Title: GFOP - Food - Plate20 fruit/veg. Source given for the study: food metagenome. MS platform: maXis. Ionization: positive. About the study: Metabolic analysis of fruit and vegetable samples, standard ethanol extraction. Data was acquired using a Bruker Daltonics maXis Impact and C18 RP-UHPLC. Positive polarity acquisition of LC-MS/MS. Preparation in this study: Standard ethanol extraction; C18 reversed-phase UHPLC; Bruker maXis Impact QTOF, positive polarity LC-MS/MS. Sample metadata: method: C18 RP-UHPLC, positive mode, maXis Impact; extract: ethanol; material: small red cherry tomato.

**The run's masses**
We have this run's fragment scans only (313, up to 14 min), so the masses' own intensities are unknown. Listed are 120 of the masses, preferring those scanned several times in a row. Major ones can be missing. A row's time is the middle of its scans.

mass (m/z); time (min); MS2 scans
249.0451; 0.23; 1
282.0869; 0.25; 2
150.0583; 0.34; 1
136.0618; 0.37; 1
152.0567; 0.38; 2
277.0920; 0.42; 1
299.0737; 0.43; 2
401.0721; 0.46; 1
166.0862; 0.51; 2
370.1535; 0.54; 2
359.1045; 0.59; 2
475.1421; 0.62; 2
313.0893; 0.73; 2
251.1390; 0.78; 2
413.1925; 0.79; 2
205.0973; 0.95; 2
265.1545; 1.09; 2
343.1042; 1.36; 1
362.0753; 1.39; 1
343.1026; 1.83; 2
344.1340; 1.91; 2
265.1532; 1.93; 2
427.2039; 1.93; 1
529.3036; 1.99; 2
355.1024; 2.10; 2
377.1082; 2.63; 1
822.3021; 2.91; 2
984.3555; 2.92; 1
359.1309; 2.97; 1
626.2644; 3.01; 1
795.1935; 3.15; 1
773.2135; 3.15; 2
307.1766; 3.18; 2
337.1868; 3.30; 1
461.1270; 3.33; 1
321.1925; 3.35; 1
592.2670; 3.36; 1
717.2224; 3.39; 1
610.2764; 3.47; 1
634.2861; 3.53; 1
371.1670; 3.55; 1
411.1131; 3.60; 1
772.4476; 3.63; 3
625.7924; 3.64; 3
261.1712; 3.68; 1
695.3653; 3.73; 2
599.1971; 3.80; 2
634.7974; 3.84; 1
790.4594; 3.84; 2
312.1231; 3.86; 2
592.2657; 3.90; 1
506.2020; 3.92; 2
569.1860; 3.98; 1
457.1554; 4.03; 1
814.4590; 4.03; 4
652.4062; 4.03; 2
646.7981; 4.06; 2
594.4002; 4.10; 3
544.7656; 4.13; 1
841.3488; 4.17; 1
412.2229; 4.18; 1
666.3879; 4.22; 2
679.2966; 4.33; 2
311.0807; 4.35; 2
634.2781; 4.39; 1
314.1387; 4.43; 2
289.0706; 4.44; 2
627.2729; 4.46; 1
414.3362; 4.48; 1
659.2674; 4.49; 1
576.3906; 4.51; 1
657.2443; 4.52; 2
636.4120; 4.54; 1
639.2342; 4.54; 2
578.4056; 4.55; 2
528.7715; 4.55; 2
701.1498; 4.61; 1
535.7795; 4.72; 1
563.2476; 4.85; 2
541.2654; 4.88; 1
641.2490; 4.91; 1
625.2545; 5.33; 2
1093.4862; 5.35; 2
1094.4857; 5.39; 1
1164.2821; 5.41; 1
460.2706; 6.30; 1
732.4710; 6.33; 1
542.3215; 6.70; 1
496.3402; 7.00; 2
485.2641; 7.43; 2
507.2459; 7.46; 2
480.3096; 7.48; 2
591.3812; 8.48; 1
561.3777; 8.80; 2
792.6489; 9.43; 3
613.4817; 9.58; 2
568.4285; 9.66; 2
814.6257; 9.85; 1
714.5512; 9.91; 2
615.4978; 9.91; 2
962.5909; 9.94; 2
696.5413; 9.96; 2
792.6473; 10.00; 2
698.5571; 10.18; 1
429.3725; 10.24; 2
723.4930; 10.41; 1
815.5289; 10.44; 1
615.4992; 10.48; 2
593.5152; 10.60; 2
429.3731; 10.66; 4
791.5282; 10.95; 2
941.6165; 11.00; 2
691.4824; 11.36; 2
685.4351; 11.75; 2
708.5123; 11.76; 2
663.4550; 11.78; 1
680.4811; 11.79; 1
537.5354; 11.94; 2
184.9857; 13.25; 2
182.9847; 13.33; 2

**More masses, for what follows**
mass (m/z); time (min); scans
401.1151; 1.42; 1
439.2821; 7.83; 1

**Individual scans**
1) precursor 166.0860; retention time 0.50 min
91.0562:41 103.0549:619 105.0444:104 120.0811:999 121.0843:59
Phenylalanine, C9H11NO2, [M+H]+, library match (level 2). SMILES NC(Cc1ccccc1)C(=O)O.
Annotated peaks:
120.0811 C8H10N+ phenylalanine immonium
103.0549 C8H7+ (CH5NO2 lost)

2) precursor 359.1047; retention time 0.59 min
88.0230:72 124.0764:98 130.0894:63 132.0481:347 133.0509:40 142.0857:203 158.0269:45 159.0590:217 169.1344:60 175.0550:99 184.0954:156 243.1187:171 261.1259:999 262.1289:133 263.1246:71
[M+H]+ of C11H23N2O7PS, probably Phosphopantetheine, CC(C)(COP(=O)(O)O)C(O)C(=O)NCCC(=O)NCCS. Class: Organic phosphoric acids and derivatives.
Ranked candidates for C11H23N2O7PS [M+H]+:
Phosphopantetheine, CC(C)(COP(=O)(O)O)C(O)C(=O)NCCC(=O)NCCS, p=0.80
none of these, p=0.20
Annotated peaks:
261.1259 C11H21N2O3S+ (piece *CC(C)(C)C(O)C(=O)NCCC(=O)NCCS)
159.0590 C6H11N2OS+
158.0269 C6H8NO2S+
142.0857 C7H12NO2+
132.0481 C5H10NOS+ (piece *CCC(=O)NCCS)
124.0764 C7H10NO+

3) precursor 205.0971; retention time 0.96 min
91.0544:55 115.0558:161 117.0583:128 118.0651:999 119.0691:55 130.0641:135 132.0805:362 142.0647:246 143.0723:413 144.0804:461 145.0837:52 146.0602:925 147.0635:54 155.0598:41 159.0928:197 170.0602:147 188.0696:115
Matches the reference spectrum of Tryptophan. Formula C11H12N2O2, ion [M+H]+, structure c1ccc2[nH]cc(CC(N)C(=O)O)c2c1. Class: Organoheterocyclic compounds > Indoles and derivatives.
Annotated peaks:
188.0696 C11H10NO2+ (NH3 lost)
170.0602 C11H8NO+ (H2O + NH3 lost)
146.0602 C9H8NO+ (C2H5NO lost)
144.0804 C10H10N+ (CH3NO2 lost)
143.0723 C10H9N+•
142.0647 C10H8N+ (CH5NO2 lost)
132.0805 C9H10N+ (piece *Cc1c[nH]c2ccccc12)
130.0641 C9H8N+ indolylmethyl (quinolinium)
118.0651 C8H8N+ (piece *c1c[nH]c2ccccc12)
91.0544 C7H7+ (C4H6N2O2 lost)

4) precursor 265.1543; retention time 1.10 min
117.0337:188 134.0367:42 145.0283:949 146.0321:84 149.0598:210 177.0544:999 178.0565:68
Putatively Feruloylputrescine (C14H20N2O3, [M+H]+): COc1cc(C=CC(=O)NCCCCN)ccc1O.
Annotated peaks:
177.0544 C10H9O3+ feruloyl acylium
149.0598 C9H9O2+ (piece *C=Cc1ccc(O)c(OC)c1)
145.0283 C9H5O2+
117.0337 C8H5O+ (C6H16N2O2 lost)

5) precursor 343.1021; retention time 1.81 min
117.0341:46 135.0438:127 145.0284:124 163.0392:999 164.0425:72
[M+H]+ of C15H18O9; probably Caffeic acid hexoside, O=C(C=Cc1ccc(O)c(O)c1)OC1OC(CO)C(O)C(O)C1O or a near isomer. Class: Cinnamic acids and derivatives.
Ranked candidates for C15H18O9 [M+H]+:
Caffeic acid hexoside, O=C(C=Cc1ccc(O)c(O)c1)OC1OC(CO)C(O)C(O)C1O, p=0.30
Caffeic acid 3-glucoside, O=C(O)C=Cc1ccc(O)c(OC2OC(CO)C(O)C(O)C2O)c1, p=0.04
none of these, p=0.66
Annotated peaks:
163.0392 C9H7O3+ (C6H12O6 lost)
145.0284 C9H5O2+ (C6H14O7 lost)
135.0438 C8H7O2+
117.0341 C8H5O+

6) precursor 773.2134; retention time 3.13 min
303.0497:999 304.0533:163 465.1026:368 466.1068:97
[M+H]+ of C33H40O21; a weak lead is CC1OC(OCC2OC(Oc3cc(O)c4c(=O)c(OC5OC(CO)C(O)C(O)C5O)c(-c5ccc(O)c(O)c5)oc4c3)C(O)C(O)C2O)C(O)C(O)C1O or something close to it.
Annotated peaks:
465.1026 C21H21O12+
303.0497 C15H11O7+

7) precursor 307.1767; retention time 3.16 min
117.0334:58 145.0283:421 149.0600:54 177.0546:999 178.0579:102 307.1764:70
[M+H]+ of Feruloyl agmatine (C15H22N4O3); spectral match. COc1cc(C=CC(=O)NCCCCN=C(N)N)ccc1O. (Phenylpropanoids and polyketides / Cinnamic acids and derivatives).
Annotated peaks:
307.1764 precursor
177.0546 C10H9O3+ feruloyl acylium
149.0600 C9H9O2+ (piece *C=Cc1ccc(O)c(OC)c1)
145.0283 C9H5O2+ (C6H18N4O lost)
117.0334 C8H5O+ (C7H18N4O2 lost)

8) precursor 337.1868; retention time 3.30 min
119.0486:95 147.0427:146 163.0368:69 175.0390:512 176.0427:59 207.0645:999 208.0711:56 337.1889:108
Tentatively Sinapoylagmatine, COc1cc(C=CC(=O)NCCCCN=C(N)N)cc(OC)c1O (C16H24N4O4, [M+H]+). Class: Cinnamic acids and derivatives.
Ranked candidates for C16H24N4O4 [M+H]+:
Sinapoylagmatine, COc1cc(C=CC(=O)NCCCCN=C(N)N)cc(OC)c1O, p=0.66
none of these, p=0.34
Annotated peaks:
337.1889 precursor
208.0711 C9H10N3O3+ (C7H15NO lost)
207.0645 C11H11O4+ (C5H14N4 lost)
175.0390 C10H7O3+ (C6H18N4O lost)
147.0427 C7H5N3O+•
119.0486 C8H7O+

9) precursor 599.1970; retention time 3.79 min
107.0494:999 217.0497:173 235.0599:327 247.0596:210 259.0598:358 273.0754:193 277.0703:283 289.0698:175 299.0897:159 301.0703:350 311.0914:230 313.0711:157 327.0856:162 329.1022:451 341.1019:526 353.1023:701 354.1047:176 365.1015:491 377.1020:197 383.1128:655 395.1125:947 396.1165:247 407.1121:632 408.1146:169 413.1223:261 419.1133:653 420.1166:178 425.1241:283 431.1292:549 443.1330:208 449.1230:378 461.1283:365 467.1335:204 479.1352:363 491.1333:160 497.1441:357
[M+H]+ of C27H34O15, probably Phloretin + C-Hex, C-Hex, O=C(CCc1ccc(O)cc1)c1c(O)c(C2OC(CO)C(O)C(O)C2O)c(O)c(C2OC(CO)C(O)C(O)C2O)c1O. Class: Linear 1,3-diarylpropanoids.
Ranked candidates for C27H34O15 [M+H]+:
Phloretin + C-Hex, C-Hex, O=C(CCc1ccc(O)cc1)c1c(O)c(C2OC(CO)C(O)C(O)C2O)c(O)c(C2OC(CO)C(O)C(O)C2O)c1O, p=0.76
O=C(CCc1cc(C2OC(CO)C(O)C(O)C2O)c(O)c(C2OC(CO)C(O)C(O)C2O)c1)c1c(O)cc(O)cc1O, p=0.04
none of these, p=0.20
Annotated peaks:
497.1441 C26H25O10+
467.1335 C25H23O9+
461.1283 C19H25O13+ (C8H10O2 lost)
449.1230 C25H21O8+
419.1133 C24H19O7+
341.1019 C19H17O6+
329.1022 C18H17O6+
327.0856 C18H15O6+
313.0711 C17H13O6+
311.0914 C18H15O5+
301.0703 C16H13O6+
289.0698 C15H13O6+
277.0703 C14H13O6+
273.0754 C15H13O5+
259.0598 C14H11O5+
247.0596 C13H11O5+
235.0599 C12H11O5+
217.0497 C12H9O4+
107.0494 C7H7O+ hydroxybenzyl

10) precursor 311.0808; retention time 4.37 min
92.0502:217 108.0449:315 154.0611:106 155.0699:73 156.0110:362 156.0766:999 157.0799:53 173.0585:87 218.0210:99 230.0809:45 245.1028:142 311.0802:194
[M+H]+ of C12H14N4O4S, probably Sulfadimethoxine, COc1cc(NS(=O)(=O)c2ccc(N)cc2)nc(OC)n1. Class: Benzene and substituted derivatives.
Ranked candidates for C12H14N4O4S [M+H]+:
Sulfadimethoxine, COc1cc(NS(=O)(=O)c2ccc(N)cc2)nc(OC)n1, p=0.79
sulphamoprine, COc1cc(OC)nc(NS(=O)(=O)c2ccc(N)cc2)n1, p=0.09
Sulfadoxine, COc1ncnc(NS(=O)(=O)c2ccc(N)cc2)c1OC, p=0.05
none of these, p=0.07
Annotated peaks:
311.0802 precursor
245.1028 C12H13N4O2+ (H2O2S lost)
156.0766 C6H10N3O2+ (piece *Nc1cc(OC)nc(OC)n1)
156.0110 C6H6NO2S+ (piece *S(=O)(=O)c1ccc(N)cc1)
155.0699 C8H11O3+ (C4H4N4OS lost)
154.0611 C6H8N3O2+ (piece *Nc1cc(OC)nc(OC)n1)
108.0449 C6H6NO+
92.0502 C6H6N+ (piece *c1ccc(N)cc1)

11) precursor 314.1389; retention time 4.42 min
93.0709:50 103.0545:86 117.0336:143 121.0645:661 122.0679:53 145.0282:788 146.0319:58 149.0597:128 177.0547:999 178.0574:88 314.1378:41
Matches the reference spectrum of feruloyltyramine. Formula C18H19NO4, ion [M+H]+, structure COc1cc(C=CC(=O)NCCc2ccc(O)cc2)ccc1O. (Phenols).
Annotated peaks:
314.1378 precursor
177.0547 C10H9O3+ feruloyl acylium
149.0597 C9H9O2+ (piece *C=Cc1ccc(O)c(OC)c1)
145.0282 C9H5O2+ (C9H15NO2 lost)
121.0645 C8H9O+ (piece *CCc1ccc(O)cc1)
117.0336 C8H5O+ (C10H15NO3 lost)
103.0545 C8H7+

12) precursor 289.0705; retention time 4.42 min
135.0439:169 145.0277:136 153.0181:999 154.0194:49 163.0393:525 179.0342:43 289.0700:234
[M+H]+ of Eriodictyol (C15H12O6); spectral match. O=C1CC(c2ccc(O)c(O)c2)Oc2cc(O)cc(O)c21 Ambiguous: 3-(3,4-Dihydroxyphenyl)-1-(2,4,6-trihydroxyphenyl)prop-2-en-1-one (O=C(C=Cc1ccc(O)c(O)c1)c1c(O)cc(O)cc1O) fits too. Class: Phenylpropanoids and polyketides / Flavonoids.
Annotated peaks:
289.0700 precursor
179.0342 C9H7O4+ (C6H6O2 lost)
163.0393 C9H7O3+ (C6H6O3 lost)
153.0181 C7H5O4+ (C8H8O2 lost)
145.0277 C9H5O2+ (C6H8O4 lost)
135.0439 C8H7O2+ (C7H6O4 lost)

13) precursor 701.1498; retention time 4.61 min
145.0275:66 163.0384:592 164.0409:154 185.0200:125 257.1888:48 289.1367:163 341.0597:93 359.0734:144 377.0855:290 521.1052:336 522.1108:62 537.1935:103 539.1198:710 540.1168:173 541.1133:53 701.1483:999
Tentatively 3,4,5-tricaffeoylquinic acid, O=C(C=Cc1ccc(O)c(O)c1)OC1CC(O)(C(=O)O)CC(OC(=O)C=Cc2ccc(O)c(O)c2)C1OC(=O)C=Cc1ccc(O)c(O)c1 (C34H30O15, [M+Na]+). Class: Organooxygen compounds.
Ranked candidates for C34H30O15 [M+Na]+:
3,4,5-tricaffeoylquinic acid, O=C(C=Cc1ccc(O)c(O)c1)OC1CC(O)(C(=O)O)CC(OC(=O)C=Cc2ccc(O)c(O)c2)C1OC(=O)C=Cc1ccc(O)c(O)c1, p=0.51
1,3,5-Tricaffeoylquinic acid, O=C(C=Cc1ccc(O)c(O)c1)OC1CC(OC(=O)C=Cc2ccc(O)c(O)c2)(C(=O)O)CC(OC(=O)C=Cc2ccc(O)c(O)c2)C1O, p=0.11
O=C(C=Cc1ccc(O)c(O)c1)OC1CC(OC(=O)C=Cc2ccc(O)c(O)c2)(C(=O)O)CC(O)C1OC(=O)C=Cc1ccc(O)c(O)c1, p=0.05
O=C(C=Cc1ccc(O)c(O)c1)OC1CCC(O)(C(=O)O)C(OC(=O)C=Cc2ccc(O)c(O)c2)C1OC(=O)C=Cc1ccc(O)c(O)c1, p=0.05
none of these, p=0.28
Annotated peaks:
701.1483 precursor
541.1133 C30H21O10+ (C4H9NaO5 lost)
539.1198 C27H23O12+ (C7H7NaO3 lost)
521.1052 C25H22NaO11+ (C9H8O4 lost)
377.0855 C18H17O9+
359.0734 C16H16NaO8+
185.0200 C9H6NaO3+
163.0384 C9H7O3+
145.0275 C9H5O2+

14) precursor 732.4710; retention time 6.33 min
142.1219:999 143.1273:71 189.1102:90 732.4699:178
[M+H]+ of C41H65NO10; a weak lead is Spinosyn A, CCC1CCCC(OC2CCC(N(C)C)C(C)O2)C(C)C(=O)C2=CC3C(C=CC4CC(OC5OC(C)C(OC)C(OC)C5OC)CC43)C2CC(=O)O1 or something close to it.
Annotated peaks:
732.4699 precursor
142.1219 C8H16NO+

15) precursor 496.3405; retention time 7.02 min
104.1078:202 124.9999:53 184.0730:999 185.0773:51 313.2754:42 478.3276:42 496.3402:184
lysophosphatidylcholine; LPC 16:0; C24H50NO7P; [M+H]+.
Annotated peaks:
496.3402 precursor
478.3276 C24H49NO6P+ (H2O lost)
184.0730 C5H15NO4P+
124.9999 C2H6O4P+
104.1078 C5H14NO+

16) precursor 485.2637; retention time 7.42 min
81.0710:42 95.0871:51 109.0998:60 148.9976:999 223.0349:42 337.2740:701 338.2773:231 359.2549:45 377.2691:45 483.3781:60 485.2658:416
[M+Na]+ of C23H43O7P; a weak lead is CCCCCC=CCC=CCCCCCCCC(=O)OCC(O)COP(=O)(O)OCC or something close to it. Class: Glycerophospholipids.
Ranked candidates for C23H43O7P [M+Na]+:
CCCCCC=CCC=CCCCCCCCC(=O)OCC(O)COP(=O)(O)OCC, p=0.35
CCCCCC=CCC=CCCCCCCCC(=O)OCC(O)COP(=O)(OC)OC (in silico), p=0.07
none of these, p=0.58
Annotated peaks:
485.2658 precursor
377.2691 C23H37O4+
359.2549 C21H36NaO3+ (C2H7O4P lost)
337.2740 C21H37O3+ (C2H6NaO4P lost)
223.0349 C5H13NaO6P+
148.9976 C2H7NaO4P+

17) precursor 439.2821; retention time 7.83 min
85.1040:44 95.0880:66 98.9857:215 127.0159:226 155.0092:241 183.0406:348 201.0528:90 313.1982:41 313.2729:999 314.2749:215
[M+H]+ of C21H43O7P; a weak lead is CCCCCCCCCCCCCCCC(=O)OCC(O)COP(=O)(O)OCC or something close to it. Class: Glycerophospholipids. This ion alone may not settle the call.
Annotated peaks:
313.2729 C19H37O3+ (C2H7O4P lost)
201.0528 C5H14O6P+
183.0406 C5H12O5P+
127.0159 C2H8O4P+

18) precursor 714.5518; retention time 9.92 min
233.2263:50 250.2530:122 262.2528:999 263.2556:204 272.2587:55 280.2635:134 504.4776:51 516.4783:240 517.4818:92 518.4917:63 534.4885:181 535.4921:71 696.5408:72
A weak lead: HexCer 34:2;O3, C40H75NO9, [M+H]+.
Annotated peaks:
696.5408 C40H74NO8+ (H2O lost)
534.4885 C34H64NO3+ (C6H12O6 lost)
518.4917 C34H64NO2+ (C6H12O7 lost)
516.4783 C34H62NO2+ (C6H14O7 lost)
504.4776 C33H62NO2+
280.2635 C18H34NO+
272.2587 C16H34NO2+
262.2528 C18H32N+
250.2530 C17H32N+
233.2263 C17H29+

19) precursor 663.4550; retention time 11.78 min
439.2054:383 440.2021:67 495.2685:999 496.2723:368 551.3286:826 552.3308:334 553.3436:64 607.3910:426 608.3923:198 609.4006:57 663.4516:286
C42H63O4P, seen as [M+H]+. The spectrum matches Tris(2,4-di-tert-butylphenyl)phosphate, CC(C)(C)c1ccc(OP(=O)(Oc2ccc(C(C)(C)C)cc2C(C)(C)C)Oc2ccc(C(C)(C)C)cc2C(C)(C)C)c(C(C)(C)C)c1 (MSI level 2).
Annotated peaks:
663.4516 precursor
607.3910 C38H56O4P+ (C4H8 lost)
551.3286 C34H48O4P+ (C8H16 lost)

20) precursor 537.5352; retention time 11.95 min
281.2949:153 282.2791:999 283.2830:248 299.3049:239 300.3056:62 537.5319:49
[M+H]+ of C34H68N2O2; a weak lead is N-[2-(hexadecanoylamino)ethyl]hexadecanamide, CCCCCCCCCCCCCCCC(=O)NCCNC(=O)CCCCCCCCCCCCCCC or something close to it. Class: Fatty Acyls.
Annotated peaks:
537.5319 precursor
299.3049 C18H39N2O+
282.2791 C18H36NO+
281.2949 C18H37N2+

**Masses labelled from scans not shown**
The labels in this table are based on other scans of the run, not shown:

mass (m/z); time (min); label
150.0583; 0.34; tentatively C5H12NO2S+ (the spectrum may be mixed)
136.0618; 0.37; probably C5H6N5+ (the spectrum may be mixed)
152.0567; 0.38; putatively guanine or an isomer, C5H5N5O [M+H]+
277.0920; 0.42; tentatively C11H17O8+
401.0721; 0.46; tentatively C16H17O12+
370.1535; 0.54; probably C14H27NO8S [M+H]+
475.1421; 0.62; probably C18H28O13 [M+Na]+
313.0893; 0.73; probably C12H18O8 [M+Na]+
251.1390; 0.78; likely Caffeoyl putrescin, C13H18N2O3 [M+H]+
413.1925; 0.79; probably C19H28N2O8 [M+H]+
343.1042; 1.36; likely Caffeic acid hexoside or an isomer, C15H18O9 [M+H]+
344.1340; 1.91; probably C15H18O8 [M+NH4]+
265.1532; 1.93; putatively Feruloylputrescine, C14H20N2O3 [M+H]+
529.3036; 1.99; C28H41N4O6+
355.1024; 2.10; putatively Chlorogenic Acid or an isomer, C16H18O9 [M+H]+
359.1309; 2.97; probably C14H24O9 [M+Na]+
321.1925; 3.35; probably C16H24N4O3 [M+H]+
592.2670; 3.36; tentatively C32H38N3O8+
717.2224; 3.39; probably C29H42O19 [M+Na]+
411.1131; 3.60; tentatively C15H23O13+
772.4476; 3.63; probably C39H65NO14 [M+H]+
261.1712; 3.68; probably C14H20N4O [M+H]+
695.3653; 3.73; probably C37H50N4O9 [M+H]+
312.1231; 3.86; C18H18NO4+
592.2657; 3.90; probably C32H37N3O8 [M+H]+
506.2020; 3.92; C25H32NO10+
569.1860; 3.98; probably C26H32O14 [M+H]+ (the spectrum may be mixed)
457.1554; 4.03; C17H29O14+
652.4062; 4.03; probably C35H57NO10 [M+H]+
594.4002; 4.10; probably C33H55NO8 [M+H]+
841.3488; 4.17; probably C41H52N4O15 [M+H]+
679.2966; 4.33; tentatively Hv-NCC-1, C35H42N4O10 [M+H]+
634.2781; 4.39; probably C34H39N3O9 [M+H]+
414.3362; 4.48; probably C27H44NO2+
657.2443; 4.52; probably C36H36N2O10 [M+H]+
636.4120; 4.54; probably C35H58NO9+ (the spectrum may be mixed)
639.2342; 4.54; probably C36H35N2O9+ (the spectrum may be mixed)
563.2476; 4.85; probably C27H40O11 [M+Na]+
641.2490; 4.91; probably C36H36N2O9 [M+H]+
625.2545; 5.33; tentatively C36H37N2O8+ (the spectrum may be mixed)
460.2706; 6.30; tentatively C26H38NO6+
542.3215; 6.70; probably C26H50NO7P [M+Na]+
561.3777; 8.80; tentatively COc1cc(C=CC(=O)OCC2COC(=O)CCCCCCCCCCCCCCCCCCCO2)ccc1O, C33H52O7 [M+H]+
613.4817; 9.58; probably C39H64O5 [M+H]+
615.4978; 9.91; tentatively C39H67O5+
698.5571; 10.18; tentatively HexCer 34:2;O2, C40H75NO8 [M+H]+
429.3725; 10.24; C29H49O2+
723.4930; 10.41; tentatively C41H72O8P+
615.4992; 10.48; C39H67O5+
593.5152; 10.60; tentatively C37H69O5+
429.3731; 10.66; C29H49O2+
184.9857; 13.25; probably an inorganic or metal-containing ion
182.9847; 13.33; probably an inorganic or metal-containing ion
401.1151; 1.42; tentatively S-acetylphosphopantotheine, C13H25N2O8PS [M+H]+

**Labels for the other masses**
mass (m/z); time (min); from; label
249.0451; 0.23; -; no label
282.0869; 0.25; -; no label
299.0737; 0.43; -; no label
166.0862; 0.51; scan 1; putatively Phenylalanine, C9H11NO2 [M+H]+
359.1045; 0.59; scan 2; likely Phosphopantetheine, C11H23N2O7PS [M+H]+
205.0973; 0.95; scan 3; putatively Tryptophan, C11H12N2O2 [M+H]+
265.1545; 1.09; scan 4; putatively Feruloylputrescine, C14H20N2O3 [M+H]+
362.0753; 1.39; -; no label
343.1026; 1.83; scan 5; likely Caffeic acid hexoside or an isomer, C15H18O9 [M+H]+
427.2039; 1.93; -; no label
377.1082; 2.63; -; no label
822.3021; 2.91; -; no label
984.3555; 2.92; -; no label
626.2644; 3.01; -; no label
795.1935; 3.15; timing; probably [M+Na]+ of the molecule that gives 773.2135 (C33H40O21)
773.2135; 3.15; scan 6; tentatively CC1OC(OCC2OC(Oc3cc(O)c4c(=O)c(OC5OC(CO)C(O)C(O)C5O)c(-c5ccc(O)c(O)c5)oc4c3)C(O)C(O)C2O)C(O)C(O)C1O or an isomer, C33H40O21 [M+H]+
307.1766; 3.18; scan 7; putatively Feruloyl agmatine, C15H22N4O3 [M+H]+
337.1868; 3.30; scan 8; tentatively Sinapoylagmatine, C16H24N4O4 [M+H]+
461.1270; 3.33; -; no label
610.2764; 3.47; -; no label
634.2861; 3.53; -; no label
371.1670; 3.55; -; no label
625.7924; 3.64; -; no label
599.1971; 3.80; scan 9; likely Phloretin + C-Hex, C-Hex, C27H34O15 [M+H]+
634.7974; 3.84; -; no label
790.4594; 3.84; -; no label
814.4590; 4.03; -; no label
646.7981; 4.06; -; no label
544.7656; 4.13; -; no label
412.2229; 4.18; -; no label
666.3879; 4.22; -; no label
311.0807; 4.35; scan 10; likely Sulfadimethoxine, C12H14N4O4S [M+H]+, often an added standard
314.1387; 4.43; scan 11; putatively feruloyltyramine, C18H19NO4 [M+H]+
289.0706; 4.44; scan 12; putatively Eriodictyol or an isomer, C15H12O6 [M+H]+
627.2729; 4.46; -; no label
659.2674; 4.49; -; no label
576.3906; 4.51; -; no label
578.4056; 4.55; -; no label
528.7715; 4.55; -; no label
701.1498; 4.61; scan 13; tentatively 3,4,5-tricaffeoylquinic acid, C34H30O15 [M+Na]+
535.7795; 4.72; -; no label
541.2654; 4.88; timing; probably [M+H]+ of the molecule that gives 563.2476 (C27H40O11)
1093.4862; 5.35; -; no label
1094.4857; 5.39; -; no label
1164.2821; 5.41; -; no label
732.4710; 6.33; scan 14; tentatively Spinosyn A or an isomer, C41H65NO10 [M+H]+
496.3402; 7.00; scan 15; LPC 16:0, C24H50NO7P [M+H]+
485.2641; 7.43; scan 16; tentatively CCCCCC=CCC=CCCCCCCCC(=O)OCC(O)COP(=O)(O)OCC or an isomer, C23H43O7P [M+Na]+
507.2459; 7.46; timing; probably [M+2Na-H]+ of the molecule that gives 485.2641 (tentatively CCCCCC=CCC=CCCCCCCCC(=O)OCC(O)COP(=O)(O)OCC or an isomer)
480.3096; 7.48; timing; probably [M+NH4]+ of the molecule that gives 485.2641 (tentatively CCCCCC=CCC=CCCCCCCCC(=O)OCC(O)COP(=O)(O)OCC or an isomer)
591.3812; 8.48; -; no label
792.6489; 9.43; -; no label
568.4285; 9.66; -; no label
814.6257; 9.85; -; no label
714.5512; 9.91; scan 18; tentatively HexCer 34:2;O3, C40H75NO9 [M+H]+
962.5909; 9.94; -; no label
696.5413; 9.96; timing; probably [M+H-H2O]+ of the molecule that gives 714.5512 (tentatively HexCer 34:2;O3)
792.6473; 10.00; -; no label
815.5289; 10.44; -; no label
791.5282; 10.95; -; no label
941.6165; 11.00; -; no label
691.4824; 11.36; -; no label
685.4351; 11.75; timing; probably [M+Na]+ of the molecule that gives 663.4550 (putatively Tris(2,4-di-tert-butylphenyl)phosphate), usually a lab contaminant
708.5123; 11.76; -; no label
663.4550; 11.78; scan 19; putatively Tris(2,4-di-tert-butylphenyl)phosphate, C42H63O4P [M+H]+, usually a lab contaminant
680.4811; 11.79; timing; probably [M+NH4]+ of the molecule that gives 663.4550 (putatively Tris(2,4-di-tert-butylphenyl)phosphate), usually a lab contaminant
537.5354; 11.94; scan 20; tentatively N-[2-(hexadecanoylamino)ethyl]hexadecanamide or an isomer, C34H68N2O2 [M+H]+, usually a lab contaminant
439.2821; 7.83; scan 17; tentatively CCCCCCCCCCCCCCCC(=O)OCC(O)COP(=O)(O)OCC or an isomer, C21H43O7P [M+H]+

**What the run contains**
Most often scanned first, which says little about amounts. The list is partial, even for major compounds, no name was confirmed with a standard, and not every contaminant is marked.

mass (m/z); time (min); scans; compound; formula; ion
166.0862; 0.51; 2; putatively Phenylalanine; C9H11NO2; [M+H]+
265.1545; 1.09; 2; putatively Feruloylputrescine; C14H20N2O3; [M+H]+
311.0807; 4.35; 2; likely Sulfadimethoxine, often an added standard; C12H14N4O4S; [M+H]+
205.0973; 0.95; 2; putatively Tryptophan; C11H12N2O2; [M+H]+
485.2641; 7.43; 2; tentatively CCCCCC=CCC=CCCCCCCCC(=O)OCC(O)COP(=O)(O)OCC or an isomer; C23H43O7P; [M+Na]+
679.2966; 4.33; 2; tentatively Hv-NCC-1; C35H42N4O10; [M+H]+
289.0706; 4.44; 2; putatively Eriodictyol or an isomer; C15H12O6; [M+H]+
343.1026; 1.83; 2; likely Caffeic acid hexoside or an isomer; C15H18O9; [M+H]+
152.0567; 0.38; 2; putatively guanine or an isomer; C5H5N5O; [M+H]+
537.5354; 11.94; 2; tentatively N-[2-(hexadecanoylamino)ethyl]hexadecanamide or an isomer, usually a lab contaminant; C34H68N2O2; [M+H]+
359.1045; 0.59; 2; likely Phosphopantetheine; C11H23N2O7PS; [M+H]+
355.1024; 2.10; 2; putatively Chlorogenic Acid or an isomer; C16H18O9; [M+H]+
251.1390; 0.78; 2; likely Caffeoyl putrescin; C13H18N2O3; [M+H]+
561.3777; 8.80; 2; tentatively COc1cc(C=CC(=O)OCC2COC(=O)CCCCCCCCCCCCCCCCCCCO2)ccc1O; C33H52O7; [M+H]+
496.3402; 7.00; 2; LPC 16:0; C24H50NO7P; [M+H]+
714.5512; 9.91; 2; tentatively HexCer 34:2;O3; C40H75NO9; [M+H]+
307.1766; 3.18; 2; putatively Feruloyl agmatine; C15H22N4O3; [M+H]+
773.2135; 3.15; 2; tentatively CC1OC(OCC2OC(Oc3cc(O)c4c(=O)c(OC5OC(CO)C(O)C(O)C5O)c(-c5ccc(O)c(O)c5)oc4c3)C(O)C(O)C2O)C(O)C(O)C1O or an isomer; C33H40O21; [M+H]+
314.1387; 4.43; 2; putatively feruloyltyramine; C18H19NO4; [M+H]+
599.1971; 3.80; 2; likely Phloretin + C-Hex, C-Hex; C27H34O15; [M+H]+
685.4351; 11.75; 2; putatively Tris(2,4-di-tert-butylphenyl)phosphate, usually a lab contaminant; C42H63O4P; probably [M+Na]+
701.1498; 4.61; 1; tentatively 3,4,5-tricaffeoylquinic acid; C34H30O15; [M+Na]+
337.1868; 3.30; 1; tentatively Sinapoylagmatine; C16H24N4O4; [M+H]+
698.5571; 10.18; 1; tentatively HexCer 34:2;O2; C40H75NO8; [M+H]+
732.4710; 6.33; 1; tentatively Spinosyn A or an isomer; C41H65NO10; [M+H]+
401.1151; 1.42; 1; tentatively S-acetylphosphopantotheine; C13H25N2O8PS; [M+H]+
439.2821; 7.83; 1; tentatively CCCCCCCCCCCCCCCC(=O)OCC(O)COP(=O)(O)OCC or an isomer; C21H43O7P; [M+H]+